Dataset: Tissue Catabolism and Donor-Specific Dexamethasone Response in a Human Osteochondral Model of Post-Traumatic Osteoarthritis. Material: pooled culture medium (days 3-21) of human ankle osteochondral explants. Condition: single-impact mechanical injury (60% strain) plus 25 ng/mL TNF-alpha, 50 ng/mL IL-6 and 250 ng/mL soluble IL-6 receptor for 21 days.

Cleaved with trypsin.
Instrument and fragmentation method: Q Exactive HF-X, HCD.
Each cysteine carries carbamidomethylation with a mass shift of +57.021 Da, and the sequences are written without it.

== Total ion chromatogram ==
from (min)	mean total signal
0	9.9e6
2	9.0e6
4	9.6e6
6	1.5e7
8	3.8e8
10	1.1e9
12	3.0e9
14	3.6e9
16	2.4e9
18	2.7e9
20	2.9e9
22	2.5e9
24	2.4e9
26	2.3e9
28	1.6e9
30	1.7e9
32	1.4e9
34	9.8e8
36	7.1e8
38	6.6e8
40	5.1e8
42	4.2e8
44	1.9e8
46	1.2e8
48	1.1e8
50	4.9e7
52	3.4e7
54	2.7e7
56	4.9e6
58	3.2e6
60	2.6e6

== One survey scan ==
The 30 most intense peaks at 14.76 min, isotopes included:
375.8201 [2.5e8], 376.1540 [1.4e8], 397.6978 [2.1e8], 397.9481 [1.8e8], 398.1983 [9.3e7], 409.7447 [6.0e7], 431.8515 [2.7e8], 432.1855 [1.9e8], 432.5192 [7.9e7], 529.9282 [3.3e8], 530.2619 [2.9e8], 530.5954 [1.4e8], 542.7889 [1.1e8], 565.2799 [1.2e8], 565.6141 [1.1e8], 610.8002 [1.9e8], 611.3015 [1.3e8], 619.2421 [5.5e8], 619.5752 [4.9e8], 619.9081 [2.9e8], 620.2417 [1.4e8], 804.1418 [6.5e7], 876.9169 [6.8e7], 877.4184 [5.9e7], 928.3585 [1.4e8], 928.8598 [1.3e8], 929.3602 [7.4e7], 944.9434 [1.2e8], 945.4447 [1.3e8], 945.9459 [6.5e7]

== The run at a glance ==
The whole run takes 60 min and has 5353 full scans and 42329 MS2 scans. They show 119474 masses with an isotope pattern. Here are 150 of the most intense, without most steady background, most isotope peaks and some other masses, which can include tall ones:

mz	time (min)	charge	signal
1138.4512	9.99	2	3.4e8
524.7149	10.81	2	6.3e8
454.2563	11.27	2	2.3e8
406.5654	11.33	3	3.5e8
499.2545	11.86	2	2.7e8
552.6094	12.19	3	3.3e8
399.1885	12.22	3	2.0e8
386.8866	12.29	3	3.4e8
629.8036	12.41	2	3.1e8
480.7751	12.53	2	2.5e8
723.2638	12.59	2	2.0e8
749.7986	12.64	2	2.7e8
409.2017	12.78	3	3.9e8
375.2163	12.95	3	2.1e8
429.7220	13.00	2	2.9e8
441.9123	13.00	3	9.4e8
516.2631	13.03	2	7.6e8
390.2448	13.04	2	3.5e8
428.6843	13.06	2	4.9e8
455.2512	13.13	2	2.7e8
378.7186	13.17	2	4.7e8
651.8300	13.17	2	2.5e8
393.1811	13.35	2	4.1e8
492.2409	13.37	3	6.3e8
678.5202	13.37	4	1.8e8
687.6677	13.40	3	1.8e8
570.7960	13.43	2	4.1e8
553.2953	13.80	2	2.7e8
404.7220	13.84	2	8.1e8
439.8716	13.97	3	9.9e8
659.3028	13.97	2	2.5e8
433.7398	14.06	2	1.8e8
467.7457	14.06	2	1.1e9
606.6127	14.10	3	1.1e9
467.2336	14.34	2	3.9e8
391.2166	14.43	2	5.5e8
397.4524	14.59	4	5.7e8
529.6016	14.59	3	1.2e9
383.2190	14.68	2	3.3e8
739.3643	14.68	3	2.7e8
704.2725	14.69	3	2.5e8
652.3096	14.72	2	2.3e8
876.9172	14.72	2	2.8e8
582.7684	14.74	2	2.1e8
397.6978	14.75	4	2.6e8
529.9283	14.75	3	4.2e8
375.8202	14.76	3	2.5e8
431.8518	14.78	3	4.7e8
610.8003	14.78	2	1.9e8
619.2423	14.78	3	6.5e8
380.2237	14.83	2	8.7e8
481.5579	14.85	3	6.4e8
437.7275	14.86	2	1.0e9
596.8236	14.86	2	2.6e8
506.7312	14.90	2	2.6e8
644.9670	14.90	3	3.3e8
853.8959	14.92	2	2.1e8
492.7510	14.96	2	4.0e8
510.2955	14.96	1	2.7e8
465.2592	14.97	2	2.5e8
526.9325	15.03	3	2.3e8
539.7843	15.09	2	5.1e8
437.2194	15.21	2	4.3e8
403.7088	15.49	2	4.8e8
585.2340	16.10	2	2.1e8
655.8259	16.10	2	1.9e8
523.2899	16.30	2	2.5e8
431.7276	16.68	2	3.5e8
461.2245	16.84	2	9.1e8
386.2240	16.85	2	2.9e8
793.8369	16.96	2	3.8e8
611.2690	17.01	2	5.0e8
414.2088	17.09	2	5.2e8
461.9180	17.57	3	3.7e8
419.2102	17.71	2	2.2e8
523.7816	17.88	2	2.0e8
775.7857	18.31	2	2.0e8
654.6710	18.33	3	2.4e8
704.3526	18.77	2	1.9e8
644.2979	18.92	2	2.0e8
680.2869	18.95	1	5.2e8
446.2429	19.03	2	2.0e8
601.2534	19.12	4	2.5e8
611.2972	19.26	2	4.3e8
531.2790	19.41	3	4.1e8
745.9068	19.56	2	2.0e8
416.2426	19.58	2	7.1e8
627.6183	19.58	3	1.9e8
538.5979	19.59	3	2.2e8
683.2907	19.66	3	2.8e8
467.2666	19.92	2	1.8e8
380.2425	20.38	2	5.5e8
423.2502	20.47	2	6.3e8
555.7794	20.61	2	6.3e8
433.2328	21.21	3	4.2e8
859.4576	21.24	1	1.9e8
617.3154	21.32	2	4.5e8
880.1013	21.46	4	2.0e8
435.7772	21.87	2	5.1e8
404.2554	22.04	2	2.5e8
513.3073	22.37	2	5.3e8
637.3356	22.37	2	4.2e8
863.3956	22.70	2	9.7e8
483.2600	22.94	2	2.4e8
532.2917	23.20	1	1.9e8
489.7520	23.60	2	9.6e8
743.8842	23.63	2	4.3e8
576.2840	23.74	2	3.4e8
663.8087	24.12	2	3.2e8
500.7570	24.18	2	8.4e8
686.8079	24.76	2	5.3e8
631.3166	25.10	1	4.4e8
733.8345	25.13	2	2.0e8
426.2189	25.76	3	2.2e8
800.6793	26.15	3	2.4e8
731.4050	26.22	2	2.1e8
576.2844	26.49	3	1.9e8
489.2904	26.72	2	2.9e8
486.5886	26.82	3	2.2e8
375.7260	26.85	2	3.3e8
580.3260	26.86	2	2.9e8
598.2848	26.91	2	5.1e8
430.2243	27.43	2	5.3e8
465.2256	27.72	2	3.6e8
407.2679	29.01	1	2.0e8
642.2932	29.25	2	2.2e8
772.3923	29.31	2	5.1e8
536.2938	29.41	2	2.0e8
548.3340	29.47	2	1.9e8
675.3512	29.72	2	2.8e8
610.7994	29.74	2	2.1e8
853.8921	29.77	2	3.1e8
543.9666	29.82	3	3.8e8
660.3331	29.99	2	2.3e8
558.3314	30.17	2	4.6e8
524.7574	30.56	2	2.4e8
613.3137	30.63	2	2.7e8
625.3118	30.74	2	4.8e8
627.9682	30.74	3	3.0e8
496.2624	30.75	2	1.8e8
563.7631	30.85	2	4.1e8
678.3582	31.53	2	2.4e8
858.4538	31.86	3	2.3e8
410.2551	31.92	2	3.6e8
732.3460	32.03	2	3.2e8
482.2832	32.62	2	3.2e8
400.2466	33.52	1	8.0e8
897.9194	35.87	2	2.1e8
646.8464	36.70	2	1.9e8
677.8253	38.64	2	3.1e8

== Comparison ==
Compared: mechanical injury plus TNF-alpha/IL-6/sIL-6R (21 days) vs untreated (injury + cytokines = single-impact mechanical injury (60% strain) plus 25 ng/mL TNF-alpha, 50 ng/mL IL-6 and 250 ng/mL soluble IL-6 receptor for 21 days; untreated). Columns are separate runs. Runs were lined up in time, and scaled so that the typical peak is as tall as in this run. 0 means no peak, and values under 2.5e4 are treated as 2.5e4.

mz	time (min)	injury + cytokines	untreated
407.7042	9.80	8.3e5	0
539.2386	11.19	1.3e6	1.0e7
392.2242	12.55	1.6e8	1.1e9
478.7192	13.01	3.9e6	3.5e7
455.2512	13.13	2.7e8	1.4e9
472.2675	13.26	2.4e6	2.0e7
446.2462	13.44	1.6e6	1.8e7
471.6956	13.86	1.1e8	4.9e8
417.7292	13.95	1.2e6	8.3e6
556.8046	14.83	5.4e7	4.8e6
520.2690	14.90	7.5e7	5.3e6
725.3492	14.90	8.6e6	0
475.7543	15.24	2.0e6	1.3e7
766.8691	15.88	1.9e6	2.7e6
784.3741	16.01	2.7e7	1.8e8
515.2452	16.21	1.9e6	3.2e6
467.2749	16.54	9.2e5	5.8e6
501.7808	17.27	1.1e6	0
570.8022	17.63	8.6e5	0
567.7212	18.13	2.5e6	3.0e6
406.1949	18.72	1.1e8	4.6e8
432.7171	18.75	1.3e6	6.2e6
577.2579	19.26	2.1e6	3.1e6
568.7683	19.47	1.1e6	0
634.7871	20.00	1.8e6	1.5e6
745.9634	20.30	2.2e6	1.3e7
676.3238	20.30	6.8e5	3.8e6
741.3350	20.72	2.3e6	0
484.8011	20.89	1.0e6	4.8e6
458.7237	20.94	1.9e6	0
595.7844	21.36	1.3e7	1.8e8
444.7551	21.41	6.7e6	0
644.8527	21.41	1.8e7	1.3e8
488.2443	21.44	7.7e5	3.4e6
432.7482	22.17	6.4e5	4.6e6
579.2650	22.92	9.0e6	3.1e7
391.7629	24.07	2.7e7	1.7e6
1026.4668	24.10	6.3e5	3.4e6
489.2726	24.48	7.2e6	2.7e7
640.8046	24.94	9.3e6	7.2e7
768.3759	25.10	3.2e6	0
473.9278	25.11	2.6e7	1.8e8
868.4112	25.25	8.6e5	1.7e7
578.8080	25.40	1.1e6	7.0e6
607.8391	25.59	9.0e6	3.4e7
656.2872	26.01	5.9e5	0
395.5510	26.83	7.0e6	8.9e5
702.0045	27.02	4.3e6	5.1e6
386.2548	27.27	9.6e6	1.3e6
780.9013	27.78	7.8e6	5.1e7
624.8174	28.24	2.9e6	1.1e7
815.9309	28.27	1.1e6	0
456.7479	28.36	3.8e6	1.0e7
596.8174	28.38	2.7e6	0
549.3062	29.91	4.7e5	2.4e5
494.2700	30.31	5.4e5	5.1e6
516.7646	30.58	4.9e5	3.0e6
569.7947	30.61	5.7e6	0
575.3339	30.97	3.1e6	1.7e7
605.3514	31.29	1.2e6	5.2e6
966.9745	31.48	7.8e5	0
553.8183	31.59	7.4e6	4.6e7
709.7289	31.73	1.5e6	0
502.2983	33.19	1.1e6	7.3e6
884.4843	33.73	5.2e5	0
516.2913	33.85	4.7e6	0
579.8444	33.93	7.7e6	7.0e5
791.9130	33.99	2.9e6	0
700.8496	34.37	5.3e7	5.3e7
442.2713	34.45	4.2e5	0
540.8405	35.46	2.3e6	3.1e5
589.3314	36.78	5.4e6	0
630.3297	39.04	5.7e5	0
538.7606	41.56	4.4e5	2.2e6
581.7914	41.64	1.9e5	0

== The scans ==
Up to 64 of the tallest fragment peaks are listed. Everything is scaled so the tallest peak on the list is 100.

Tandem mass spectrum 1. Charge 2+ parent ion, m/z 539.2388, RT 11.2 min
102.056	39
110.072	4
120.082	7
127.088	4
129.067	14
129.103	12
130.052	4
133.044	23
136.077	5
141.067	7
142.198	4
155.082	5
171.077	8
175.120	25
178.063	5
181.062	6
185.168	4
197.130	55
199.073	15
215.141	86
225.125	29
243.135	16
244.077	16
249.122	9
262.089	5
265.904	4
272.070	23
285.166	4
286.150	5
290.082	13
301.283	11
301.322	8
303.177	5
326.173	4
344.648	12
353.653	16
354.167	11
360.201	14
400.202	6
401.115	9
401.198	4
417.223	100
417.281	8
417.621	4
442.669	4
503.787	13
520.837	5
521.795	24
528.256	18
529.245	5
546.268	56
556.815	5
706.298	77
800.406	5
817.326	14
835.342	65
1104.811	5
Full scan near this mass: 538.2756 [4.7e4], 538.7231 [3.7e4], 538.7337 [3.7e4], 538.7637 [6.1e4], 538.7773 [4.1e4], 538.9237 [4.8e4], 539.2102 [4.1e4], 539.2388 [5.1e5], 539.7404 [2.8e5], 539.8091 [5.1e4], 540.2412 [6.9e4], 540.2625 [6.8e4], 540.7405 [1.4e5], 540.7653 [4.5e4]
Best candidate: ELECEGGQR (prob. 99%)
From: Collagen alpha-2(XI) chain (COL11A2, P13942)
Fragment matches: a1 = 102.056; Imm-C(cam) = 133.044; y1 = 175.120; a2 = 215.141; b2-H2O = 225.125; b2 = 243.135; EC-CO internal = 262.089; EC-H2O internal = 272.070; y2-H2O = 285.166; y2-NH3 = 286.150; EC internal = 290.082; y2 = 303.177; y6-H2O++ = 344.648; y6++ = 353.653; b3-H2O = 354.167; y3 = 360.201; y4 = 417.223; y5-H2O = 528.256; y5-NH3 = 529.245; y5 = 546.268; y6 = 706.298; y7-H2O = 817.326; y7 = 835.342

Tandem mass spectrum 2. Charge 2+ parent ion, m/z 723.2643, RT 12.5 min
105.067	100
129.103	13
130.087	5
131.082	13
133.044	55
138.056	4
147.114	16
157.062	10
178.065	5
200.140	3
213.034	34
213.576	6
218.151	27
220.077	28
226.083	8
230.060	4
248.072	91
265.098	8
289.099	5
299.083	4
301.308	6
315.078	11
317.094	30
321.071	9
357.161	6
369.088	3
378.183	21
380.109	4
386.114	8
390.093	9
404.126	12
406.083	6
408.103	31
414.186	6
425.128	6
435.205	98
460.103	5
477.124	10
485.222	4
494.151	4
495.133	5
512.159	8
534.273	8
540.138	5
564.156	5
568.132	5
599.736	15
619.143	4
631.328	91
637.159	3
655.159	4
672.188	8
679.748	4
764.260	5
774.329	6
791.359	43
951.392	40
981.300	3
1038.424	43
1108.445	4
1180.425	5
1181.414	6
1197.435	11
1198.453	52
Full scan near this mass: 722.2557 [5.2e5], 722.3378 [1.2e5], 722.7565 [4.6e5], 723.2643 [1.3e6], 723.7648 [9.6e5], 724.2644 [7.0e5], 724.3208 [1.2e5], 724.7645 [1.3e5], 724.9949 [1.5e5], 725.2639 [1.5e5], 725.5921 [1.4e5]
Best candidate: SCCSCCPVGCAK (prob. 99%)
From: Metallothionein-2 (MT2A, P02795) (or a close relative)
Fragment matches: y1-H2O = 129.103; y1-NH3 = 130.087; Imm-C(cam) = 133.044; y1 = 147.114; y2-H2O = 200.140; y2 = 218.151; a2 = 220.077; b2-H2O = 230.060; b2 = 248.072; GCA internal = 289.099; CC internal = 321.071; CPV internal = 357.161; y3 = 378.183; a3 = 380.109; b3-H2O = 390.093; b3 = 408.103; CPVG internal = 414.186; y4 = 435.205; b4-H2O = 477.124; PVGCA internal = 485.222; b4 = 495.133; y5 = 534.273; CCSC internal = 568.132; y10++ = 599.736; y6 = 631.328; b5-H2O = 637.159; y11++ = 679.748; y7-NH3 = 774.329; y7 = 791.359; y8 = 951.392; y9 = 1038.424; y10 = 1198.453

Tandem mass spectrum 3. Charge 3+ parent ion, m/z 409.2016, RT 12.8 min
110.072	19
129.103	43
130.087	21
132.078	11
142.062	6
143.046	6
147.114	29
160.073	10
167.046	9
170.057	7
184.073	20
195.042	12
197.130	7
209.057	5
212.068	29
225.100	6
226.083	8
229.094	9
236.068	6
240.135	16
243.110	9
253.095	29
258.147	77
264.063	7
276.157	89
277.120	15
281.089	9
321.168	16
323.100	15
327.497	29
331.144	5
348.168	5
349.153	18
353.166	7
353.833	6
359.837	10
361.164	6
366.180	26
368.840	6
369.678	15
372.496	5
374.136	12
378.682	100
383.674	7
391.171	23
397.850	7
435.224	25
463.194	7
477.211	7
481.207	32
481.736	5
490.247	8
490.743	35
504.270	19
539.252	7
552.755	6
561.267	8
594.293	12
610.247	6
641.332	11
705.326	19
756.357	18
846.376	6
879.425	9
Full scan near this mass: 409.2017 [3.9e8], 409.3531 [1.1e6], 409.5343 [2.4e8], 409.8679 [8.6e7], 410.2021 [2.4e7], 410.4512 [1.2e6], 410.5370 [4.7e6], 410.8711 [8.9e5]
Best candidate: NNQIDHIDEK (prob. 99%)
From: Lumican (LUM, P51884)
Fragment matches: Imm-H = 110.072; y1-H2O = 129.103; y1-NH3 = 130.087; y1 = 147.114; b2-NH3 = 212.068; DH-CO internal = 225.100; b2 = 229.094; NQ internal = 243.110; DH internal = 253.095; y2-H2O = 258.147; y2 = 276.157; y5++ = 321.168; IDH internal = 366.180; y6-H2O++ = 369.678; y6++ = 378.682; y7++ = 435.224; DHID internal = 481.207; y8-H2O++ = 490.247; y8-NH3++ = 490.743; y4 = 504.270; y5 = 641.332; y6 = 756.357

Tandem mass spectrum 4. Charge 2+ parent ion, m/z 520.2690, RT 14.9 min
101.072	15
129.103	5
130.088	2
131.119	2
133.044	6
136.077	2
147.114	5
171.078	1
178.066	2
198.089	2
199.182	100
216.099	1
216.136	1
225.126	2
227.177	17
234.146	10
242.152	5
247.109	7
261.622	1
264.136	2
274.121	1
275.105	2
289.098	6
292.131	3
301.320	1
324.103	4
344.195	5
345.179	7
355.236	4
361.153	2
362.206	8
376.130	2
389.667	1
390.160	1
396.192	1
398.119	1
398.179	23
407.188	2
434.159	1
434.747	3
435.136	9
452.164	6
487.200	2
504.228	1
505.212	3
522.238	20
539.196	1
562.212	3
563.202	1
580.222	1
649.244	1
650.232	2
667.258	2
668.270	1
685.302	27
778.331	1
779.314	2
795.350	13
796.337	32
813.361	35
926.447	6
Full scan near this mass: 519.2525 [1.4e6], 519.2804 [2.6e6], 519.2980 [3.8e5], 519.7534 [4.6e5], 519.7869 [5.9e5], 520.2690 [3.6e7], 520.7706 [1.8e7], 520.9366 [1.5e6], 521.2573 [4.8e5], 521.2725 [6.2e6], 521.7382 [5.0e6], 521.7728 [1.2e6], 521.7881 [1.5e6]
Best candidate: LIQYCQSK (prob. 99%)
From: Aldo-keto reductase family 1 member B1 (AKR1B1, P15121)
Fragment matches: Imm-Q = 101.072; y1-H2O = 129.103; y1-NH3 = 130.088; Imm-C(cam) = 133.044; Imm-Y = 136.077; y1 = 147.114; QS-H2O internal = 198.089; a2 = 199.182; QS internal = 216.099; y2-H2O = 216.136; b2 = 227.177; y2 = 234.146; IQ internal = 242.152; y4++ = 261.622; QY-CO internal = 264.136; CQ internal = 289.098; QY internal = 292.131; YC internal = 324.103; y3-H2O = 344.195; y3-NH3 = 345.179; b3 = 355.236; y3 = 362.206; CQS internal = 376.130; y6-H2O++ = 398.179; y6++ = 407.188; QYC internal = 452.164; y4-H2O = 504.228; y4-NH3 = 505.212; y4 = 522.238; YCQS internal = 539.196; QYCQ internal = 580.222; y5-NH3 = 668.270; y5 = 685.302; y6-H2O = 795.350; y6-NH3 = 796.337; y6 = 813.361; y7 = 926.447

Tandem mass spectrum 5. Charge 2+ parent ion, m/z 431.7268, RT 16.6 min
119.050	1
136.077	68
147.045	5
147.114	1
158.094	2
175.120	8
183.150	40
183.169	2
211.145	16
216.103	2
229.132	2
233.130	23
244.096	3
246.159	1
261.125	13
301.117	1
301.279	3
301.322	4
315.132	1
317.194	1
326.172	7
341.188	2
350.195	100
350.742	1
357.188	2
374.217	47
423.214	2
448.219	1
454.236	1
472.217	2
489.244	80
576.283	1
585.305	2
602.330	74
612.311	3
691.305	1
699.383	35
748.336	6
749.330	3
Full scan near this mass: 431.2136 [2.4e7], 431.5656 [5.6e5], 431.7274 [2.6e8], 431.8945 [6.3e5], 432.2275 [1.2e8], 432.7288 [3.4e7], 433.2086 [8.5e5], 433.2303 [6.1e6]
Best candidate: YPLDGAAR (prob. 99%)
From: Stromelysin-1 (MMP3, P08254)
Fragment matches: Imm-Y = 136.077; y1-NH3 = 158.094; y1 = 175.120; PL-CO internal = 183.150; PL internal = 211.145; y2-NH3 = 229.132; a2 = 233.130; DGA internal = 244.096; y2 = 246.159; b2 = 261.125; DGAA internal = 315.132; y3 = 317.194; PLD internal = 326.172; y7-H2O++ = 341.188; y7++ = 350.195; y4-NH3 = 357.188; y4 = 374.217; prec-NH3++ = 423.214; PLDGA internal = 454.236; y5-NH3 = 472.217; y5 = 489.244; y6-NH3 = 585.305; y6 = 602.330; y7 = 699.383

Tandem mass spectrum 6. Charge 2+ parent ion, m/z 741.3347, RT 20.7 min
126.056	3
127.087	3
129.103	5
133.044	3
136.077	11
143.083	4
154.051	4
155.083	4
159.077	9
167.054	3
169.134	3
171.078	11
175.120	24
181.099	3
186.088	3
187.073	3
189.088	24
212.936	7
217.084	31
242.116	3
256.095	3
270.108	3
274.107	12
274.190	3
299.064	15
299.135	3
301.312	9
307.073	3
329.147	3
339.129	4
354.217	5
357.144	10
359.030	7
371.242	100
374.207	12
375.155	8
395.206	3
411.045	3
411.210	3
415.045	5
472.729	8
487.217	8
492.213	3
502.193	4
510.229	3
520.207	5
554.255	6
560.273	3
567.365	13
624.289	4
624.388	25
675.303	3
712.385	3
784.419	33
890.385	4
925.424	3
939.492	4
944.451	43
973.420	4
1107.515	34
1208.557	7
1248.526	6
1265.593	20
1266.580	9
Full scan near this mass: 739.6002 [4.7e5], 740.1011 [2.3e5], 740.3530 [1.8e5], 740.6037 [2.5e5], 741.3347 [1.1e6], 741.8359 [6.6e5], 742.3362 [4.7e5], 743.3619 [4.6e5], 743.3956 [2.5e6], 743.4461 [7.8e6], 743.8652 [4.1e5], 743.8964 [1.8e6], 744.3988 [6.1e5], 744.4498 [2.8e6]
Best candidate: SEGTYCCGPVPVR (prob. 99%)
From: Protein-glutamine gamma-glutamyltransferase 2 (TGM2, P21980)
Fragment matches: GP-CO internal = 127.087; Imm-C(cam) = 133.044; Imm-Y = 136.077; GP internal = 155.083; GT internal = 159.077; y1 = 175.120; EG internal = 187.073; a2 = 189.088; b2 = 217.084; b3-H2O = 256.095; b3 = 274.107; y2 = 274.190; y3-NH3 = 354.217; b4-H2O = 357.144; y3 = 371.242; b4 = 375.155; y8++ = 472.729; b5-H2O = 520.207; y5 = 567.365; y11-H2O++ = 624.289; y6 = 624.388; y7 = 784.419; y8 = 944.451; y9 = 1107.515; y10 = 1208.557; y11 = 1265.593

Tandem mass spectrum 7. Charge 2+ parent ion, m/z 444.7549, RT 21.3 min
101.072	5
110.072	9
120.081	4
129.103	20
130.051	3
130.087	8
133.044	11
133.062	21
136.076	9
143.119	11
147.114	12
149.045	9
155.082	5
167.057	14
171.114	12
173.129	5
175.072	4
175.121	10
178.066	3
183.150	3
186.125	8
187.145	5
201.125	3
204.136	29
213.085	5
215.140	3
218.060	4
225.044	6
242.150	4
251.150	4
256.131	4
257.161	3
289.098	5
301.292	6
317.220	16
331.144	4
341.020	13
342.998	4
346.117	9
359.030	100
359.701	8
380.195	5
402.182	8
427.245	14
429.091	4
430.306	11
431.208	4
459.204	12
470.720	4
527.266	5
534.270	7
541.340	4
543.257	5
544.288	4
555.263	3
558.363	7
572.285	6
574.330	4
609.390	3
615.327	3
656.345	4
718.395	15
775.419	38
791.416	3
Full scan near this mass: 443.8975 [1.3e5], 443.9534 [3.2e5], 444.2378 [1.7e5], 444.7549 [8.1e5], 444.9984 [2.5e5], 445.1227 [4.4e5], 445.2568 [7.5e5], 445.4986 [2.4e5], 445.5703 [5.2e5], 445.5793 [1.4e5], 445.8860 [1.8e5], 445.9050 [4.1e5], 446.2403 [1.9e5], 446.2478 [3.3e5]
Best candidate: LGCQLLGK (prob. 99%)
From: Leukemia inhibitory factor (LIF, P15018)
Fragment matches: Imm-Q = 101.072; y1-H2O = 129.103; y1-NH3 = 130.087; Imm-C(cam) = 133.044; a2 = 143.119; y1 = 147.114; b2 = 171.114; y2-H2O = 186.125; y2 = 204.136; y3 = 317.220; b3 = 331.144; GCQ internal = 346.117; y6++ = 359.701; CQL internal = 402.182; y4 = 430.306; a4 = 431.208; b4 = 459.204; y5-NH3 = 541.340; b5-NH3 = 555.263; y5 = 558.363; b5 = 572.285; y6 = 718.395; y7 = 775.419

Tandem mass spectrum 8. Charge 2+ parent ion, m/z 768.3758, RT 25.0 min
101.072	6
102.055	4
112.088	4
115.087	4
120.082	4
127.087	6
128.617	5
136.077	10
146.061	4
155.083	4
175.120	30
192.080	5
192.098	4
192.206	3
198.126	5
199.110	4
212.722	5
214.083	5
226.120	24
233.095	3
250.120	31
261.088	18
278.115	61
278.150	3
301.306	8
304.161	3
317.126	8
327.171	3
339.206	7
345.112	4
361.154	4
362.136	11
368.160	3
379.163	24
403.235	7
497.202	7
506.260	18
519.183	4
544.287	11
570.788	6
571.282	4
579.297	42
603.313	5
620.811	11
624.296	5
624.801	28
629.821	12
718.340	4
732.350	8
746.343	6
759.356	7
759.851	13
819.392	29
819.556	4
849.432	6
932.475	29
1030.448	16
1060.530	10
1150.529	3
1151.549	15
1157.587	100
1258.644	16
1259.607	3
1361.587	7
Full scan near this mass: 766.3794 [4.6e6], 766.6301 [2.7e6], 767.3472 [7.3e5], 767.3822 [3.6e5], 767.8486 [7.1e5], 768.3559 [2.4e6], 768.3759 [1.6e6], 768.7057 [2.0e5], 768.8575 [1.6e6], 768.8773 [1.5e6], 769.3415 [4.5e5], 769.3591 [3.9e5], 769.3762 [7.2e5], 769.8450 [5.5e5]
Best candidate: NYTPQLSEAEVER (prob. 99%)
From: Neutrophil collagenase (MMP8, P22894)
Fragment matches: Imm-Q = 101.072; Imm-E = 102.055; Imm-R-NH3 = 112.088; Imm-Y = 136.077; y1 = 175.120; PQ-CO internal = 198.126; TP internal = 199.110; PQ internal = 226.120; a2 = 250.120; b2-NH3 = 261.088; b2 = 278.115; y2 = 304.161; TPQ internal = 327.171; PQL internal = 339.206; b3-H2O = 361.154; b3-NH3 = 362.136; b3 = 379.163; y3 = 403.235; y10-NH3++ = 570.788; y10++ = 579.297; y5 = 603.313; y11-H2O++ = 620.811; y11++ = 629.821; y6 = 732.350; y7 = 819.392; y8 = 932.475; y9 = 1060.530; y10 = 1157.587; y11 = 1258.644

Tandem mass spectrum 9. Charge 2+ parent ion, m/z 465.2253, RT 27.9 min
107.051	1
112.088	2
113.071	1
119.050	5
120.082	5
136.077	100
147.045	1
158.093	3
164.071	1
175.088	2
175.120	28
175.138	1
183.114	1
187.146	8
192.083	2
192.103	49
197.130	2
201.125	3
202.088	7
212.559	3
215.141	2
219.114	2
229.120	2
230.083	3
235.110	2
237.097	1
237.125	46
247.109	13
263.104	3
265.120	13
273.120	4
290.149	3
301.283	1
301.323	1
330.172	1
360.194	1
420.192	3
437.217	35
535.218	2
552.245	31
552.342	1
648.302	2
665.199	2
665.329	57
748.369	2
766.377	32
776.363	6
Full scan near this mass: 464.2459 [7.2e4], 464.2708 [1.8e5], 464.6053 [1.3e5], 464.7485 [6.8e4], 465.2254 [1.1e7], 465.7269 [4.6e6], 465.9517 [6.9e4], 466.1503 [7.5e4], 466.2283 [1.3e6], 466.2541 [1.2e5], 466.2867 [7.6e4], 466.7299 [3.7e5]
Best candidate: YTLDFDR (prob. 99%)
From: Aggrecan core protein (ACAN, P16112)
Fragment matches: Imm-R-NH3 = 112.088; Imm-F = 120.082; Imm-Y = 136.077; y1-NH3 = 158.093; y1 = 175.120; TL-CO internal = 187.146; TL-H2O internal = 197.130; LD-CO internal = 201.125; TL internal = 215.141; LD internal = 229.120; DF-CO internal = 235.110; a2 = 237.125; b2-H2O = 247.109; DF internal = 263.104; b2 = 265.120; y2-NH3 = 273.120; y2 = 290.149; b3-H2O = 360.194; y3-NH3 = 420.192; y3 = 437.217; y4-NH3 = 535.218; y4 = 552.245; y5-NH3 = 648.302; y5 = 665.329; y6-H2O = 748.369; y6 = 766.377

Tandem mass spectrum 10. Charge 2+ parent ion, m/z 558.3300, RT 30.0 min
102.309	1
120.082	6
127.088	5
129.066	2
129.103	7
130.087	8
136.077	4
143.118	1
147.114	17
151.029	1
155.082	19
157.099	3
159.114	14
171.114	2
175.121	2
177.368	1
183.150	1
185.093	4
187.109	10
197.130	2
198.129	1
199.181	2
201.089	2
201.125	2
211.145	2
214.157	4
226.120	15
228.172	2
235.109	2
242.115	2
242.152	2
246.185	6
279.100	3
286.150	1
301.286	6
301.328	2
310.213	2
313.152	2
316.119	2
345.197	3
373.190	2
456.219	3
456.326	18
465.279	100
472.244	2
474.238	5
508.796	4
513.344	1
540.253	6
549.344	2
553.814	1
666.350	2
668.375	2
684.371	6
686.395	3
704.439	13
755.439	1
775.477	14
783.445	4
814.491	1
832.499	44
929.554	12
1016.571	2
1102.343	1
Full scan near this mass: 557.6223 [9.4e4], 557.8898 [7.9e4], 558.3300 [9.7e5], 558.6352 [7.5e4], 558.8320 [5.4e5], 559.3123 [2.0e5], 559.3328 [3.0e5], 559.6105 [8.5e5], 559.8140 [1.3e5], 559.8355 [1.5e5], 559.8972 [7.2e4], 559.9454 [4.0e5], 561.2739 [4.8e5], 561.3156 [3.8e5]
Best candidate: VSPGAFTPLVK (prob. 99%)
From: Decorin (DCN, P07585)
Fragment matches: Imm-F = 120.082; PG-CO internal = 127.088; GA internal = 129.066; y1-H2O = 129.103; y1-NH3 = 130.087; y1 = 147.114; PG internal = 155.082; SP-CO internal = 157.099; a2 = 159.114; PL-CO internal = 183.150; SP internal = 185.093; b2 = 187.109; PL internal = 211.145; PGA internal = 226.120; y2-H2O = 228.172; SPG internal = 242.115; y2 = 246.185; PLV internal = 310.213; SPGA internal = 313.152; PGAF internal = 373.190; y4 = 456.326; y9++ = 465.279; PGAFT internal = 474.238; y10++ = 508.796; y6 = 704.439; y7 = 775.477; y8-H2O = 814.491; y8 = 832.499; y9 = 929.554

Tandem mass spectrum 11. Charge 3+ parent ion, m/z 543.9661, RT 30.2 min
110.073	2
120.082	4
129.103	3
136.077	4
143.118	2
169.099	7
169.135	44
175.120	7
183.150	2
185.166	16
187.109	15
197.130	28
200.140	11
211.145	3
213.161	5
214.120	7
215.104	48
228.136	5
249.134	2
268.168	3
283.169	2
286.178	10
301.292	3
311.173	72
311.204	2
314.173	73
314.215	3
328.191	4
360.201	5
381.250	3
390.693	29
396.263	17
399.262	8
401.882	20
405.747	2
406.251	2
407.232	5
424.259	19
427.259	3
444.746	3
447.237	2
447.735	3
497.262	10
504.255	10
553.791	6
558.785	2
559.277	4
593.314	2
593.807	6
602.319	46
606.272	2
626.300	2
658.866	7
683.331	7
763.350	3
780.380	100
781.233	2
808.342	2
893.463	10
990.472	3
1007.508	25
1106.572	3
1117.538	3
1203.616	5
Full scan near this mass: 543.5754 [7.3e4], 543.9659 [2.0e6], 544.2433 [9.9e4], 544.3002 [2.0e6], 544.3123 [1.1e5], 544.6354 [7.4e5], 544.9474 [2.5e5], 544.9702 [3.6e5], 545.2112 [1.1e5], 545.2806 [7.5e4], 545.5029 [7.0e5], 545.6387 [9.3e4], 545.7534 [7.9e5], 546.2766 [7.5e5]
Best candidate: VDVIPVNLPGEHGQR (prob. 99%)
From: Fibronectin (FN1, P02751)
Fragment matches: Imm-H = 110.073; PV-CO internal = 169.135; y1 = 175.120; IP-CO internal = 183.150; VI-CO internal = 185.166; a2 = 187.109; PV internal = 197.130; NL-CO internal = 200.140; IP internal = 211.145; VI internal = 213.161; VN internal = 214.120; b2 = 215.104; NL internal = 228.136; y4++ = 249.134; LPG internal = 268.168; a3 = 286.178; PVN internal = 311.173; b3 = 314.173; DVI internal = 328.191; y3 = 360.201; y7++ = 390.693; a4 = 399.262; IPVN internal = 424.259; b4 = 427.259; y8++ = 447.237; y4 = 497.262; y9++ = 504.255; y10++ = 553.791; y11-H2O++ = 593.314; y11-NH3++ = 593.807; y11++ = 602.319; y5 = 626.300; y12++ = 658.866; y6 = 683.331; y7-NH3 = 763.350; y7 = 780.380; y8 = 893.463; y9-NH3 = 990.472; y9 = 1007.508; y10 = 1106.572; y11 = 1203.616

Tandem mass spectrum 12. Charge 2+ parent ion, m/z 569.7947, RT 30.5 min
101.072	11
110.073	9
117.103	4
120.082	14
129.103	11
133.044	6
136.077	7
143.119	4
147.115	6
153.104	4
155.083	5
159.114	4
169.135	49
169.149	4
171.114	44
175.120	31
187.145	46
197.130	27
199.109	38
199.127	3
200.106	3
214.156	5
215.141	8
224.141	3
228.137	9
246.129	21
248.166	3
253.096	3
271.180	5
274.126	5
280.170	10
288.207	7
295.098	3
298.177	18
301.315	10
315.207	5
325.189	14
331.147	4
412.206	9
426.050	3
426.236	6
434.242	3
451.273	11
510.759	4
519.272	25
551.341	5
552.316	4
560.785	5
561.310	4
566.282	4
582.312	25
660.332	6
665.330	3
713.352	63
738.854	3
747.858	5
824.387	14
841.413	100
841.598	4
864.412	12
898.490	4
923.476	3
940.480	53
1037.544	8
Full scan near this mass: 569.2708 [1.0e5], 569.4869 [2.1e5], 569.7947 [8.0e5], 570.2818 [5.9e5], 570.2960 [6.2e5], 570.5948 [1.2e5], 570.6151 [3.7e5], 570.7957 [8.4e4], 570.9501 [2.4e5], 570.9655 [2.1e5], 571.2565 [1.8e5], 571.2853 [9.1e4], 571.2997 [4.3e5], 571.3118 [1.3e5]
Best candidate: TPVQMMYLR (prob. 99%)
From: Plasminogen activator inhibitor 2 (SERPINB2, P05120)
Fragment matches: Imm-Q = 101.072; Imm-Y = 136.077; PV-CO internal = 169.135; a2 = 171.114; y1 = 175.120; PV internal = 197.130; b2 = 199.109; VQ internal = 228.137; y2-NH3 = 271.180; b3-H2O = 280.170; y2 = 288.207; b3 = 298.177; PVQ internal = 325.189; b4 = 426.236; y3-NH3 = 434.242; y3 = 451.273; y8-NH3++ = 510.759; y8++ = 519.272; prec-H2O++ = 560.785; y4 = 582.312; y5 = 713.352; y6-NH3 = 824.387; y6 = 841.413; y7 = 940.480; y8 = 1037.544

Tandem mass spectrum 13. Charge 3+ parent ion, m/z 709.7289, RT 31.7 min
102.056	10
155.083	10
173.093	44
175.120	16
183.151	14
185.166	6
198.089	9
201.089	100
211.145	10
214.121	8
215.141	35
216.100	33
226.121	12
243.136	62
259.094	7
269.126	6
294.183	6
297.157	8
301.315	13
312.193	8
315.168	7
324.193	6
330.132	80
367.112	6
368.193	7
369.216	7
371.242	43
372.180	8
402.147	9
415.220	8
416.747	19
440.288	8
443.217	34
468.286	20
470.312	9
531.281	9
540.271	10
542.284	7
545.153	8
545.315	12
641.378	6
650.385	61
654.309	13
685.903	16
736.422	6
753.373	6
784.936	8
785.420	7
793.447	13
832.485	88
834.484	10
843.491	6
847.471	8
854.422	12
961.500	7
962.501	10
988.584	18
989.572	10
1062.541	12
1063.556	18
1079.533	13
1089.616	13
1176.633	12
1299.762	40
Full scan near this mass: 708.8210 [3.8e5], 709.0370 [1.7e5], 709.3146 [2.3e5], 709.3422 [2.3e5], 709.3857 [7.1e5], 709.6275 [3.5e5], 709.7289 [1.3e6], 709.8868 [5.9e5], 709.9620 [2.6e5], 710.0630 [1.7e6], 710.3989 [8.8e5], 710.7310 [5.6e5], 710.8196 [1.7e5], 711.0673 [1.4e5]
Best candidate: AEELVNTAPLTGVPQHVPVR (prob. 99%)
From: Transmembrane protein 132A (TMEM132A, Q24JP5)
Fragment matches: Imm-E = 102.056; a2 = 173.093; y1 = 175.120; PL-CO internal = 183.151; NT-H2O internal = 198.089; b2 = 201.089; PL internal = 211.145; VN internal = 214.121; LT internal = 215.141; NT internal = 216.100; PQ internal = 226.121; EL internal = 243.136; EE internal = 259.094; PLT-H2O internal = 294.183; VNT-H2O internal = 297.157; PLT internal = 312.193; VNT internal = 315.168; b3 = 330.132; PLTG internal = 369.216; y3 = 371.242; EEL internal = 372.180; a4 = 415.220; y7++ = 416.747; b4 = 443.217; PLTGV internal = 468.286; y4 = 470.312; b5 = 542.284; y10++ = 545.315; y12-H2O++ = 641.378; y12++ = 650.385; y13++ = 685.903; y14++ = 736.422; y15-NH3++ = 784.936; y15++ = 793.447; y7 = 832.485; y9 = 988.584; y10 = 1089.616; y12 = 1299.762

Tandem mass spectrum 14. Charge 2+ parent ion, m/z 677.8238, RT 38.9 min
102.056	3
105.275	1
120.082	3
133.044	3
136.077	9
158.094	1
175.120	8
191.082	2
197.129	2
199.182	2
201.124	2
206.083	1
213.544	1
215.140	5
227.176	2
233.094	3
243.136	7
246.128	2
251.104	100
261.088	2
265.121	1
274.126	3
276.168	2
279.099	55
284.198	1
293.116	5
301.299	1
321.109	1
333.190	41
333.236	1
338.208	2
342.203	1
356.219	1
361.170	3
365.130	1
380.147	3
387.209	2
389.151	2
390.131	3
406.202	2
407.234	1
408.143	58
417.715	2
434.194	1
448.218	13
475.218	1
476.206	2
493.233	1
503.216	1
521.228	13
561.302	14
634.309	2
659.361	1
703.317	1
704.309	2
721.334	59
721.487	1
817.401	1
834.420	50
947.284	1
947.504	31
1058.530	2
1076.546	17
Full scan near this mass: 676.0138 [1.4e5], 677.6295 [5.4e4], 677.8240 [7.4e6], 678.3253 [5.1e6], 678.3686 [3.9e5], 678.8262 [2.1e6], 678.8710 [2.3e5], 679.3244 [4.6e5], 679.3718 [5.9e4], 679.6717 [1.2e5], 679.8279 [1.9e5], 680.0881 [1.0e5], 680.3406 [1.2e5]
Best candidate: DYELLCLDGTR (prob. 99%)
From: Serotransferrin (TF, P02787)
Fragment matches: Imm-E = 102.056; Imm-C(cam) = 133.044; Imm-Y = 136.077; y1-NH3 = 158.094; y1 = 175.120; LL-CO internal = 199.182; EL-CO internal = 215.140; LL internal = 227.176; EL internal = 243.136; a2 = 251.104; b2-H2O = 261.088; YE-CO internal = 265.121; y2 = 276.168; b2 = 279.099; YE internal = 293.116; y3 = 333.190; ELL-H2O internal = 338.208; ELL internal = 356.219; y6++ = 361.170; a3 = 380.147; LLC internal = 387.209; CLD internal = 389.151; b3-H2O = 390.131; YEL internal = 406.202; b3 = 408.143; y7++ = 417.715; y4 = 448.218; a4 = 493.233; b4-H2O = 503.216; b4 = 521.228; y5 = 561.302; b5 = 634.309; y6-H2O = 703.317; y6-NH3 = 704.309; y6 = 721.334; y7 = 834.420; y8 = 947.504; y9-H2O = 1058.530; y9 = 1076.546

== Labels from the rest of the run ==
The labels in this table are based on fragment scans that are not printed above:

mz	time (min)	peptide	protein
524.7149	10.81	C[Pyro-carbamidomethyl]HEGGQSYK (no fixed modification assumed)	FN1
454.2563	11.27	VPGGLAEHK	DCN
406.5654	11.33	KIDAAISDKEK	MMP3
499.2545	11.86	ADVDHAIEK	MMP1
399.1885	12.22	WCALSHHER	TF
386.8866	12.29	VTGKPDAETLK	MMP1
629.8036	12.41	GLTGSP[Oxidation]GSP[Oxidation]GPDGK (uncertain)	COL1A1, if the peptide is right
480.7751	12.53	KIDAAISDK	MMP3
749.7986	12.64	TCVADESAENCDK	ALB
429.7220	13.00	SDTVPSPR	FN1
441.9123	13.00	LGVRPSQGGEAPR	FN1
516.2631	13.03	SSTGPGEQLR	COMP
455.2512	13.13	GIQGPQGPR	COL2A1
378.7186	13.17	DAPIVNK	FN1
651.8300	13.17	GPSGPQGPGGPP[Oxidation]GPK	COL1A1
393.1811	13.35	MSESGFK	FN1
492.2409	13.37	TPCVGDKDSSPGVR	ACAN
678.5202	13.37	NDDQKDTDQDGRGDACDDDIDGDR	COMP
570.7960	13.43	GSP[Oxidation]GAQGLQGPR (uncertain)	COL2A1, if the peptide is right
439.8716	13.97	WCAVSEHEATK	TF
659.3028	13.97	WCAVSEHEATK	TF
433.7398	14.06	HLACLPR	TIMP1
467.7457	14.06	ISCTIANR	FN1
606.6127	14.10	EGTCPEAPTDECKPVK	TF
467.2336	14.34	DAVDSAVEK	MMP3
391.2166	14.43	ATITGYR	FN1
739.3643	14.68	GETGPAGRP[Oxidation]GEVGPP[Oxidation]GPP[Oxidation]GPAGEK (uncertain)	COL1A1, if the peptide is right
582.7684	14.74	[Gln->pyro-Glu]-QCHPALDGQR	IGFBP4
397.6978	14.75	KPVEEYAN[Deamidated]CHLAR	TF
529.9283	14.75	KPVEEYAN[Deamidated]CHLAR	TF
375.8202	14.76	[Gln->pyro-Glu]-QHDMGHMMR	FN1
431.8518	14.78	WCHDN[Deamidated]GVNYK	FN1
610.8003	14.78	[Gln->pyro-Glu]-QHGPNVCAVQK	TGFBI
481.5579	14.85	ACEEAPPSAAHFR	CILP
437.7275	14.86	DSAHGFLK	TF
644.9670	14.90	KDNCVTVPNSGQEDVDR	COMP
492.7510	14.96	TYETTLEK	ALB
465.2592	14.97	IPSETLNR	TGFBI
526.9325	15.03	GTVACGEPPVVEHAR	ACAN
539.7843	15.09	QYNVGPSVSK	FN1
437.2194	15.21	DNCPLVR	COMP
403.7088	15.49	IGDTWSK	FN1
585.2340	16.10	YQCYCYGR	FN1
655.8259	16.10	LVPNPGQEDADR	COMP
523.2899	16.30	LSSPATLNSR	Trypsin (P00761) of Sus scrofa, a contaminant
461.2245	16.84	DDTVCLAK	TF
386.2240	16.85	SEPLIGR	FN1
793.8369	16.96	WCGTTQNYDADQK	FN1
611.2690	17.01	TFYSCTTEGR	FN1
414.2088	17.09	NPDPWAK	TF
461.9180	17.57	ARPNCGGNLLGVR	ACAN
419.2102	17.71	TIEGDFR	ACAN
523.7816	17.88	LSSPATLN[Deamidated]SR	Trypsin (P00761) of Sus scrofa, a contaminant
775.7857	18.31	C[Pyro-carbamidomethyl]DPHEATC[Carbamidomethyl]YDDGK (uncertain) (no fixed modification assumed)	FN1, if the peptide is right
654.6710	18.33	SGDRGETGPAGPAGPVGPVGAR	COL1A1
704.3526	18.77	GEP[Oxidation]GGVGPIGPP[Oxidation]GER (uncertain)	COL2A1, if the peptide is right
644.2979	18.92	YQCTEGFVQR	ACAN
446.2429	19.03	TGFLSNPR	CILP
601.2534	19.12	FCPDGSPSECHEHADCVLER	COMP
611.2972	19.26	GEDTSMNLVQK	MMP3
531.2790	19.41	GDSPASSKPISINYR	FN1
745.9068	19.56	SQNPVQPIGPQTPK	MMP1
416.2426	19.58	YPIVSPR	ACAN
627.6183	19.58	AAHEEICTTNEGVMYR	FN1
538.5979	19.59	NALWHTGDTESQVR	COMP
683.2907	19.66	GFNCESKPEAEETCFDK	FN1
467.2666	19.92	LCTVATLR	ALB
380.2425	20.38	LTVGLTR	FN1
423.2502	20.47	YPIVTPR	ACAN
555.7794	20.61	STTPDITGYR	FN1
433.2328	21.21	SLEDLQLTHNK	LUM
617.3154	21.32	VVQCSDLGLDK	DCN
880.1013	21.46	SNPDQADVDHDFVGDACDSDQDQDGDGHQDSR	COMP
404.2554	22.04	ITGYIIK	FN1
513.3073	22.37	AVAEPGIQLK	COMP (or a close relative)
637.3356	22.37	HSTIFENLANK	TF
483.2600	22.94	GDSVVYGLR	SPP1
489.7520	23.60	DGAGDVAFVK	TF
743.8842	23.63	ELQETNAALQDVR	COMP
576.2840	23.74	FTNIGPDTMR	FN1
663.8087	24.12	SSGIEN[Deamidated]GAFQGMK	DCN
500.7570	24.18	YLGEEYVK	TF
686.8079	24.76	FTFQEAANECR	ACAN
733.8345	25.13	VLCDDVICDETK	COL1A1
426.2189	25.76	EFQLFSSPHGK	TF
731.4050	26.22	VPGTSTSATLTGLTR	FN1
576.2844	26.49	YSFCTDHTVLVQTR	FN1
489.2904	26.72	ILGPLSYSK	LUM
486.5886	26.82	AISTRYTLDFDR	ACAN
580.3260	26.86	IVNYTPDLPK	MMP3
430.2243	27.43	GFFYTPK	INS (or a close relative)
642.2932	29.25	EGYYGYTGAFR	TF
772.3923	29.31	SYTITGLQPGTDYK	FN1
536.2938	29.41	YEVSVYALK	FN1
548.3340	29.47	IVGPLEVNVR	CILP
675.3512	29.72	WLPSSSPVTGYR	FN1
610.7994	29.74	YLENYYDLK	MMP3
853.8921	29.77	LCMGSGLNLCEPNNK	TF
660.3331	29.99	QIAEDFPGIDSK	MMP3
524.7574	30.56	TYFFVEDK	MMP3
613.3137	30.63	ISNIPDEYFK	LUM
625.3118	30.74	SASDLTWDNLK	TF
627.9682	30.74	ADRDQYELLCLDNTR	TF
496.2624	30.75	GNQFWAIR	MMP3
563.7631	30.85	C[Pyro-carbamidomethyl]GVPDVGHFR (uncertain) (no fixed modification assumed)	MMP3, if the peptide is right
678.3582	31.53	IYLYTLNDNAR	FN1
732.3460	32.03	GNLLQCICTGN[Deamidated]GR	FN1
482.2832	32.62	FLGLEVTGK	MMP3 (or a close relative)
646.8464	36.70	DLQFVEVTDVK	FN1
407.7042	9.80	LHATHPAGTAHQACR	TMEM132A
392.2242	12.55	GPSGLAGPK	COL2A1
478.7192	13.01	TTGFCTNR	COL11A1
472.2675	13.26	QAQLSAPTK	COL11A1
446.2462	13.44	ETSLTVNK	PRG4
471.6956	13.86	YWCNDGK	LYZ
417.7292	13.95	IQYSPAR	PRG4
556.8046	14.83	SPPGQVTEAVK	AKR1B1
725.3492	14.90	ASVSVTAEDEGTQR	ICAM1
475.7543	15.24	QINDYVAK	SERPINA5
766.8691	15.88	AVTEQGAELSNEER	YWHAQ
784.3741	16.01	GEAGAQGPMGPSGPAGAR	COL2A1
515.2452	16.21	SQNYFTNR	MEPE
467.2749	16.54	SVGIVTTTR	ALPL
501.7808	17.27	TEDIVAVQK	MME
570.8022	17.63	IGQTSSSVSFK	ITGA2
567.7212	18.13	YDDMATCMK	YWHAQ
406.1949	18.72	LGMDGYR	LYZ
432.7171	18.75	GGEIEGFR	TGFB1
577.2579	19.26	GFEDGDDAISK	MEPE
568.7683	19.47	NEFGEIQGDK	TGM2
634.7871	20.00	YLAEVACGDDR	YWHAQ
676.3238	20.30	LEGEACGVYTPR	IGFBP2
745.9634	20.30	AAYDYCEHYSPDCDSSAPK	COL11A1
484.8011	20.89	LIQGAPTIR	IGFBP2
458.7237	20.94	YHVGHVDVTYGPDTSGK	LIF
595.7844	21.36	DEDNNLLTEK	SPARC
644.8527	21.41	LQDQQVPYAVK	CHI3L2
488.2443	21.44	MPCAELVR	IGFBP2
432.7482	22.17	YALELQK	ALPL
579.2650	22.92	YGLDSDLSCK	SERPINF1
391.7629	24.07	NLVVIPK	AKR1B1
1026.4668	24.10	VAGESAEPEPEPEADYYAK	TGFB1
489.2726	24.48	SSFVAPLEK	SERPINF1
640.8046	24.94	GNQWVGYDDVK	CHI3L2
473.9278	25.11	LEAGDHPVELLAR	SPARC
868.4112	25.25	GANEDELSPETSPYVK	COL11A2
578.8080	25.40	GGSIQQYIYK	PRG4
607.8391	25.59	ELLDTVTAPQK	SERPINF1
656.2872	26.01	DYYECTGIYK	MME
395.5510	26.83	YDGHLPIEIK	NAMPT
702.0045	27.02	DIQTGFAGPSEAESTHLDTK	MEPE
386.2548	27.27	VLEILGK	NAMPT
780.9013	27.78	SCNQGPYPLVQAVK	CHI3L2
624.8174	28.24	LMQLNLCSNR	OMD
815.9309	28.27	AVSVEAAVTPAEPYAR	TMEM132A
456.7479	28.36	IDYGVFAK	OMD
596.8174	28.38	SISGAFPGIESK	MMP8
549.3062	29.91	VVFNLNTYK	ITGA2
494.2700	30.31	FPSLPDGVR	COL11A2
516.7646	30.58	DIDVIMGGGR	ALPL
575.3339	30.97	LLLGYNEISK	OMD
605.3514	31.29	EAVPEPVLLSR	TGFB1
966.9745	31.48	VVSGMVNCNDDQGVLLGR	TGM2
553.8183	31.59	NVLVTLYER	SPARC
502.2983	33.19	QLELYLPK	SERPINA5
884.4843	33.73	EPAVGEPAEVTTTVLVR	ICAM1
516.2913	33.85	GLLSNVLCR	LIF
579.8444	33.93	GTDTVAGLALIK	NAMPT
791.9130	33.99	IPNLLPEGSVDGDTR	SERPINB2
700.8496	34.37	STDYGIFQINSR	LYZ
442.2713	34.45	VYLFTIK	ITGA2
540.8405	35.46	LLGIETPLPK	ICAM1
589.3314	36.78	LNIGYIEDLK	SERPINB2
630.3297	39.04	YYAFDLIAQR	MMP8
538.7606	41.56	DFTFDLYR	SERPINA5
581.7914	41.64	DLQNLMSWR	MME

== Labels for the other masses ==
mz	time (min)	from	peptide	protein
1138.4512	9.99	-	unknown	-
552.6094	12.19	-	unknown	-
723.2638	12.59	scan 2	SCCSCCPVGCAK	MT2A (or a close relative)
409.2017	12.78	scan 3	NNQIDHIDEK	LUM
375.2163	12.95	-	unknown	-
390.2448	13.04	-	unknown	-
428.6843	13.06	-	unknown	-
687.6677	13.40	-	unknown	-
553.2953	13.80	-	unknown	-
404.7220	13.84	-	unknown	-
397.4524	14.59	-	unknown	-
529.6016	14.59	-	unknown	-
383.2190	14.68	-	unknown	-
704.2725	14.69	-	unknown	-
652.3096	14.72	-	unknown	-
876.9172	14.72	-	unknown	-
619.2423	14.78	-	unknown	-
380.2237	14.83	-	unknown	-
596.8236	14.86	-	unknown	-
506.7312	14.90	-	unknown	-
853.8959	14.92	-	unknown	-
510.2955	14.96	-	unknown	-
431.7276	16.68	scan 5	YPLDGAAR	MMP3
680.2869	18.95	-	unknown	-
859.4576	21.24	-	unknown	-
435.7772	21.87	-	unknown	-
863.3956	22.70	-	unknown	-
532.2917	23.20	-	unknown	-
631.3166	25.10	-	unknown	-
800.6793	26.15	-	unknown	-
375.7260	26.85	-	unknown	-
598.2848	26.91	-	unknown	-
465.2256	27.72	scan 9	YTLDFDR	ACAN
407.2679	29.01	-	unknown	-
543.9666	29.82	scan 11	VDVIPVNLPGEHGQR	FN1
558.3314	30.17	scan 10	VSPGAFTPLVK	DCN
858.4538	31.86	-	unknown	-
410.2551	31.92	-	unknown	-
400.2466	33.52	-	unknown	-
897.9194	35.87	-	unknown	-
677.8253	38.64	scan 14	DYELLCLDGTR	TF
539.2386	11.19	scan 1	ELECEGGQR	COL11A2
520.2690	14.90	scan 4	LIQYCQSK	AKR1B1
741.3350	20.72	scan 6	SEGTYCCGPVPVR	TGM2
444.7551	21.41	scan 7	LGCQLLGK	LIF
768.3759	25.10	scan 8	NYTPQLSEAEVER	MMP8
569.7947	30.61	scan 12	TPVQMMYLR	SERPINB2
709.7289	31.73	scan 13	AEELVNTAPLTGVPQHVPVR	TMEM132A

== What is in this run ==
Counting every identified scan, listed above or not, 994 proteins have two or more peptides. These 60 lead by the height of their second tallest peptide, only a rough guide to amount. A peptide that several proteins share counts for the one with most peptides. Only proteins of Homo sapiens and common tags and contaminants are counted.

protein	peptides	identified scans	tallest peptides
Serotransferrin (TF, P02787)	154	488	1.1e9 1.0e9 9.9e8
Fibronectin (FN1, P02751)	240	722	1.1e9 9.4e8 7.4e8
Aggrecan core protein (ACAN, P16112)	89	297	7.1e8 6.3e8 6.3e8
Cartilage oligomeric matrix protein (COMP, P49747)	126	379	7.6e8 5.3e8 4.3e8
Decorin (DCN, P07585)	34	88	4.6e8 4.5e8 3.2e8
Stromelysin-1 (MMP3, P08254)	49	201	4.3e8 4.1e8 4.0e8
Albumin (ALB, P02768)	58	143	4.7e8 4.0e8 2.7e8
Lumican (LUM, P51884)	22	102	4.2e8 3.9e8 2.9e8
Collagen alpha-1(I) chain (COL1A1, P02452)	71	182	3.1e8 2.7e8 2.5e8
Interstitial collagenase (MMP1, P03956)	46	125	3.4e8 2.7e8 2.0e8
Collagen alpha-1(II) chain (COL2A1, P02458)	58	122	4.1e8 2.7e8 1.9e8
Trypsin (P00761, Sus scrofa), a common contaminant	14	60	9.6e8 2.5e8 6.6e7
Insulin-like growth factor-binding protein 4 (IGFBP4, P22692)	27	55	3.1e8 2.1e8 1.3e8
Cartilage intermediate layer protein 1 (CILP, O75339)	68	160	6.4e8 2.0e8 1.9e8
Transforming growth factor-beta-induced protein ig-h3 (TGFBI, Q15582)	49	126	2.5e8 1.9e8 1.5e8
Vimentin (VIM, P08670)	45	114	1.7e8 1.6e8 1.1e8
Collagen alpha-2(I) chain (COL1A2, P08123)	59	141	1.6e8 1.5e8 1.5e8
72 kDa type IV collagenase (MMP2, P08253)	42	126	1.5e8 1.4e8 1.2e8
Metalloproteinase inhibitor 1 (TIMP1, P01033)	15	29	1.8e8 1.4e8 1.3e8
Chitinase-3-like protein 1 (CHI3L1, P36222)	26	60	1.3e8 1.3e8 1.1e8
Follistatin-related protein 1 (FSTL1, Q12841)	24	50	1.4e8 1.1e8 6.3e7
Lysozyme C (LYZ, P61626)	21	44	1.1e8 1.1e8 5.3e7
Actin, cytoplasmic 2 (ACTG1, P63261)	24	46	3.3e8 9.7e7 5.2e7
Collagen alpha-1(VI) chain (COL6A1, P12109)	38	70	1.8e8 9.5e7 4.1e7
Fibromodulin (FMOD, Q06828)	15	32	1.6e8 8.6e7 6.0e7
Interleukin-8 (CXCL8, P10145)	4	7	1.1e8 8.5e7 1.8e6
Interleukin-6 (IL6, P05231)	12	27	1.0e8 8.0e7 5.9e7
Collagen alpha-1(III) chain (COL3A1, P02461)	44	94	8.3e7 7.6e7 7.5e7
Beta-2-microglobulin (B2M, P61769)	12	22	7.3e8 6.6e7 1.8e7
Alpha-1-antitrypsin (SERPINA1, P01009)	34	71	8.5e7 6.5e7 6.2e7
Alpha-enolase (ENO1, P06733)	19	39	1.1e8 6.3e7 6.0e7
Fructose-bisphosphate aldolase A (ALDOA, P04075)	24	40	1.1e8 6.2e7 5.3e7
Alpha-2-macroglobulin (A2M, P01023)	55	95	6.7e7 5.8e7 2.8e7
Triosephosphate isomerase (TPI1, P60174)	18	26	7.8e7 5.6e7 4.9e7
Aldo-keto reductase family 1 member B1 (AKR1B1, P15121)	11	17	7.5e7 5.4e7 2.7e7
Histone H4 (H4C1, P62805)	9	20	5.9e7 5.3e7 4.3e7
Galectin-3-binding protein (LGALS3BP, Q08380)	18	31	6.1e7 5.2e7 3.1e7
Hemoglobin subunit beta (HBB, P68871)	13	32	7.3e7 5.1e7 3.9e7
Superoxide dismutase [Mn], mitochondrial (SOD2, P04179)	12	19	1.5e8 4.8e7 4.5e7
Osteopontin (SPP1, P10451)	16	41	2.4e8 4.4e7 2.4e7
Collagen alpha-2(VI) chain (COL6A2, P12110)	25	39	4.6e7 4.3e7 3.9e7
Metallothionein-2 (MT2A, P02795)	8	16	2.0e8 4.3e7 7.9e6
Histone H3.3 (H3-3A, P84243) (or a close relative)	4	4	4.9e7 4.3e7 3.8e7
Galectin-1 (LGALS1, P09382)	9	23	4.5e7 4.1e7 4.0e7
14-3-3 protein zeta/delta (YWHAZ, P63104)	12	24	4.4e7 4.0e7 2.4e7
Interleukin-6 receptor subunit alpha (IL6R, P08887)	18	46	4.5e7 3.9e7 3.0e7
Glia-derived nexin (SERPINE2, P07093)	25	44	5.1e7 3.7e7 2.9e7
Procollagen C-endopeptidase enhancer 1 (PCOLCE, Q15113)	20	41	3.8e7 3.7e7 1.9e7
L-lactate dehydrogenase A chain (LDHA, P00338)	16	23	4.8e7 3.7e7 1.8e7
Clusterin (CLU, P10909)	18	37	4.1e7 3.6e7 3.1e7
Hyaluronan and proteoglycan link protein 1 (HAPLN1, P10915)	21	36	4.8e7 3.6e7 2.6e7
Histone H2B type 1-D (H2BC5, P58876) (or a close relative)	5	11	6.1e7 3.6e7 1.4e7
Hemopexin (HPX, P02790)	21	57	3.7e7 3.5e7 2.4e7
Complement C1s subcomponent (C1S, P09871)	27	47	3.7e7 3.5e7 2.8e7
Periostin (POSTN, Q15063)	35	48	4.0e7 3.4e7 2.9e7
Histone H2A type 1-D (H2AC7, P20671) (or a close relative)	2	3	4.8e7 3.3e7
HLA class I histocompatibility antigen, A alpha chain (HLA-A, P04439)	23	30	3.7e7 3.1e7 3.1e7
Chondroadherin (CHAD, O15335)	11	19	4.0e7 3.1e7 1.3e7
Collagen alpha-3(VI) chain (COL6A3, P12111)	121	161	3.7e7 2.9e7 2.7e7
Annexin A2 (ANXA2, P07355)	25	43	3.3e7 2.8e7 2.7e7

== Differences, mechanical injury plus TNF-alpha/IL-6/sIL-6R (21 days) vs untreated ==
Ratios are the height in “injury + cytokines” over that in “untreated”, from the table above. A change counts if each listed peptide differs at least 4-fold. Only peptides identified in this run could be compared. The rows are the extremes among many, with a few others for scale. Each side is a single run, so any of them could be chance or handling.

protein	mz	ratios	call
Plasminogen activator inhibitor 2 (SERPINB2, P05120)	569.7947, 589.3314, 791.9130	over 230, over 220, over 120	up in injury + cytokines, not detected in untreated
Leukemia inhibitory factor (LIF, P15018)	444.7551, 516.2913, 458.7237	over 270, over 190, over 76	up in injury + cytokines, not detected in untreated
Neutrophil collagenase (MMP8, P22894)	768.3759, 596.8174, 630.3297	over 130, over 110, over 23	up in injury + cytokines, not detected in untreated
Transmembrane protein 132A (TMEM132A, Q24JP5)	709.7289, 815.9309, 407.7042	over 60, over 44, over 33	up in injury + cytokines, not detected in untreated
Protein-glutamine gamma-glutamyltransferase 2 (TGM2, P21980)	741.3350, 568.7683, 966.9745	over 92, over 44, over 31	up in injury + cytokines, not detected in untreated
Neprilysin (MME, P08473)	501.7808, 656.2872, 581.7914	over 44, over 24, over 7.6	up in injury + cytokines, not detected in untreated
Intercellular adhesion molecule 1 (ICAM1, P05362)	725.3492, 540.8405, 884.4843	over 340, 7.4, over 21	up in injury + cytokines
Integrin alpha-2 (ITGA2, P17301)	570.8022, 549.3062, 442.2713	over 34, 1.96, over 17	no clear difference
Aldo-keto reductase family 1 member B1 (AKR1B1, P15121)	520.2690, 556.8046, 391.7629	14, 11, 16	up in injury + cytokines
Nicotinamide phosphoribosyltransferase (NAMPT, P43490)	386.2548, 579.8444, 395.5510	7.4, 11, 7.9	up in injury + cytokines
14-3-3 protein theta (YWHAQ, P27348)	567.7212, 766.8691, 634.7871	0.83, 0.7, 1.2	no clear difference
Matrix extracellular phosphoglycoprotein (MEPE, Q9NQ76)	702.0045, 577.2579, 515.2452	0.84, 0.68, 0.59	no clear difference
Pigment epithelium-derived factor (SERPINF1, P36955)	607.8391, 579.2650, 489.2726	0.26, 0.29, 0.27	no clear difference
Osteomodulin (OMD, Q99983)	456.7479, 575.3339, 624.8174	0.38, 0.18, 0.26	no clear difference
Lysozyme C (LYZ, P61626)	471.6956, 406.1949, 700.8496	0.22, 0.24, 1	no clear difference
Transforming growth factor beta-1 proprotein (TGFB1, P01137)	432.7171, 605.3514, 1026.4668	0.21, 0.23, 0.19	down in injury + cytokines
Insulin-like growth factor-binding protein 2 (IGFBP2, P18065)	484.8011, 488.2443, 676.3238	0.21, 0.23, 0.18	down in injury + cytokines
Alkaline phosphatase, tissue-nonspecific isozyme (ALPL, P05186)	467.2749, 432.7482, 516.7646	0.16, 0.14, 0.16	down in injury + cytokines
Plasma serine protease inhibitor (SERPINA5, P05154)	475.7543, 502.2983, 538.7606	0.15, 0.15, 0.2	down in injury + cytokines
Collagen alpha-1(II) chain (COL2A1, P02458)	455.2512, 392.2242, 784.3741	0.19, 0.15, 0.15	down in injury + cytokines
Proteoglycan 4 (PRG4, Q92954)	446.2462, 417.7292, 578.8080	0.089, 0.14, 0.16	down in injury + cytokines
SPARC (SPARC, P09486)	473.9278, 595.7844, 553.8183	0.14, 0.072, 0.16	down in injury + cytokines
Chitinase-3-like protein 2 (CHI3L2, Q15782)	644.8527, 640.8046, 780.9013	0.14, 0.13, 0.15	down in injury + cytokines
Collagen alpha-1(XI) chain (COL11A1, P12107)	478.7192, 472.2675, 745.9634	0.11, 0.12, 0.17	down in injury + cytokines
Collagen alpha-2(XI) chain (COL11A2, P13942)	539.2386, 868.4112, 494.2700	0.13, 0.051, 0.11	down in injury + cytokines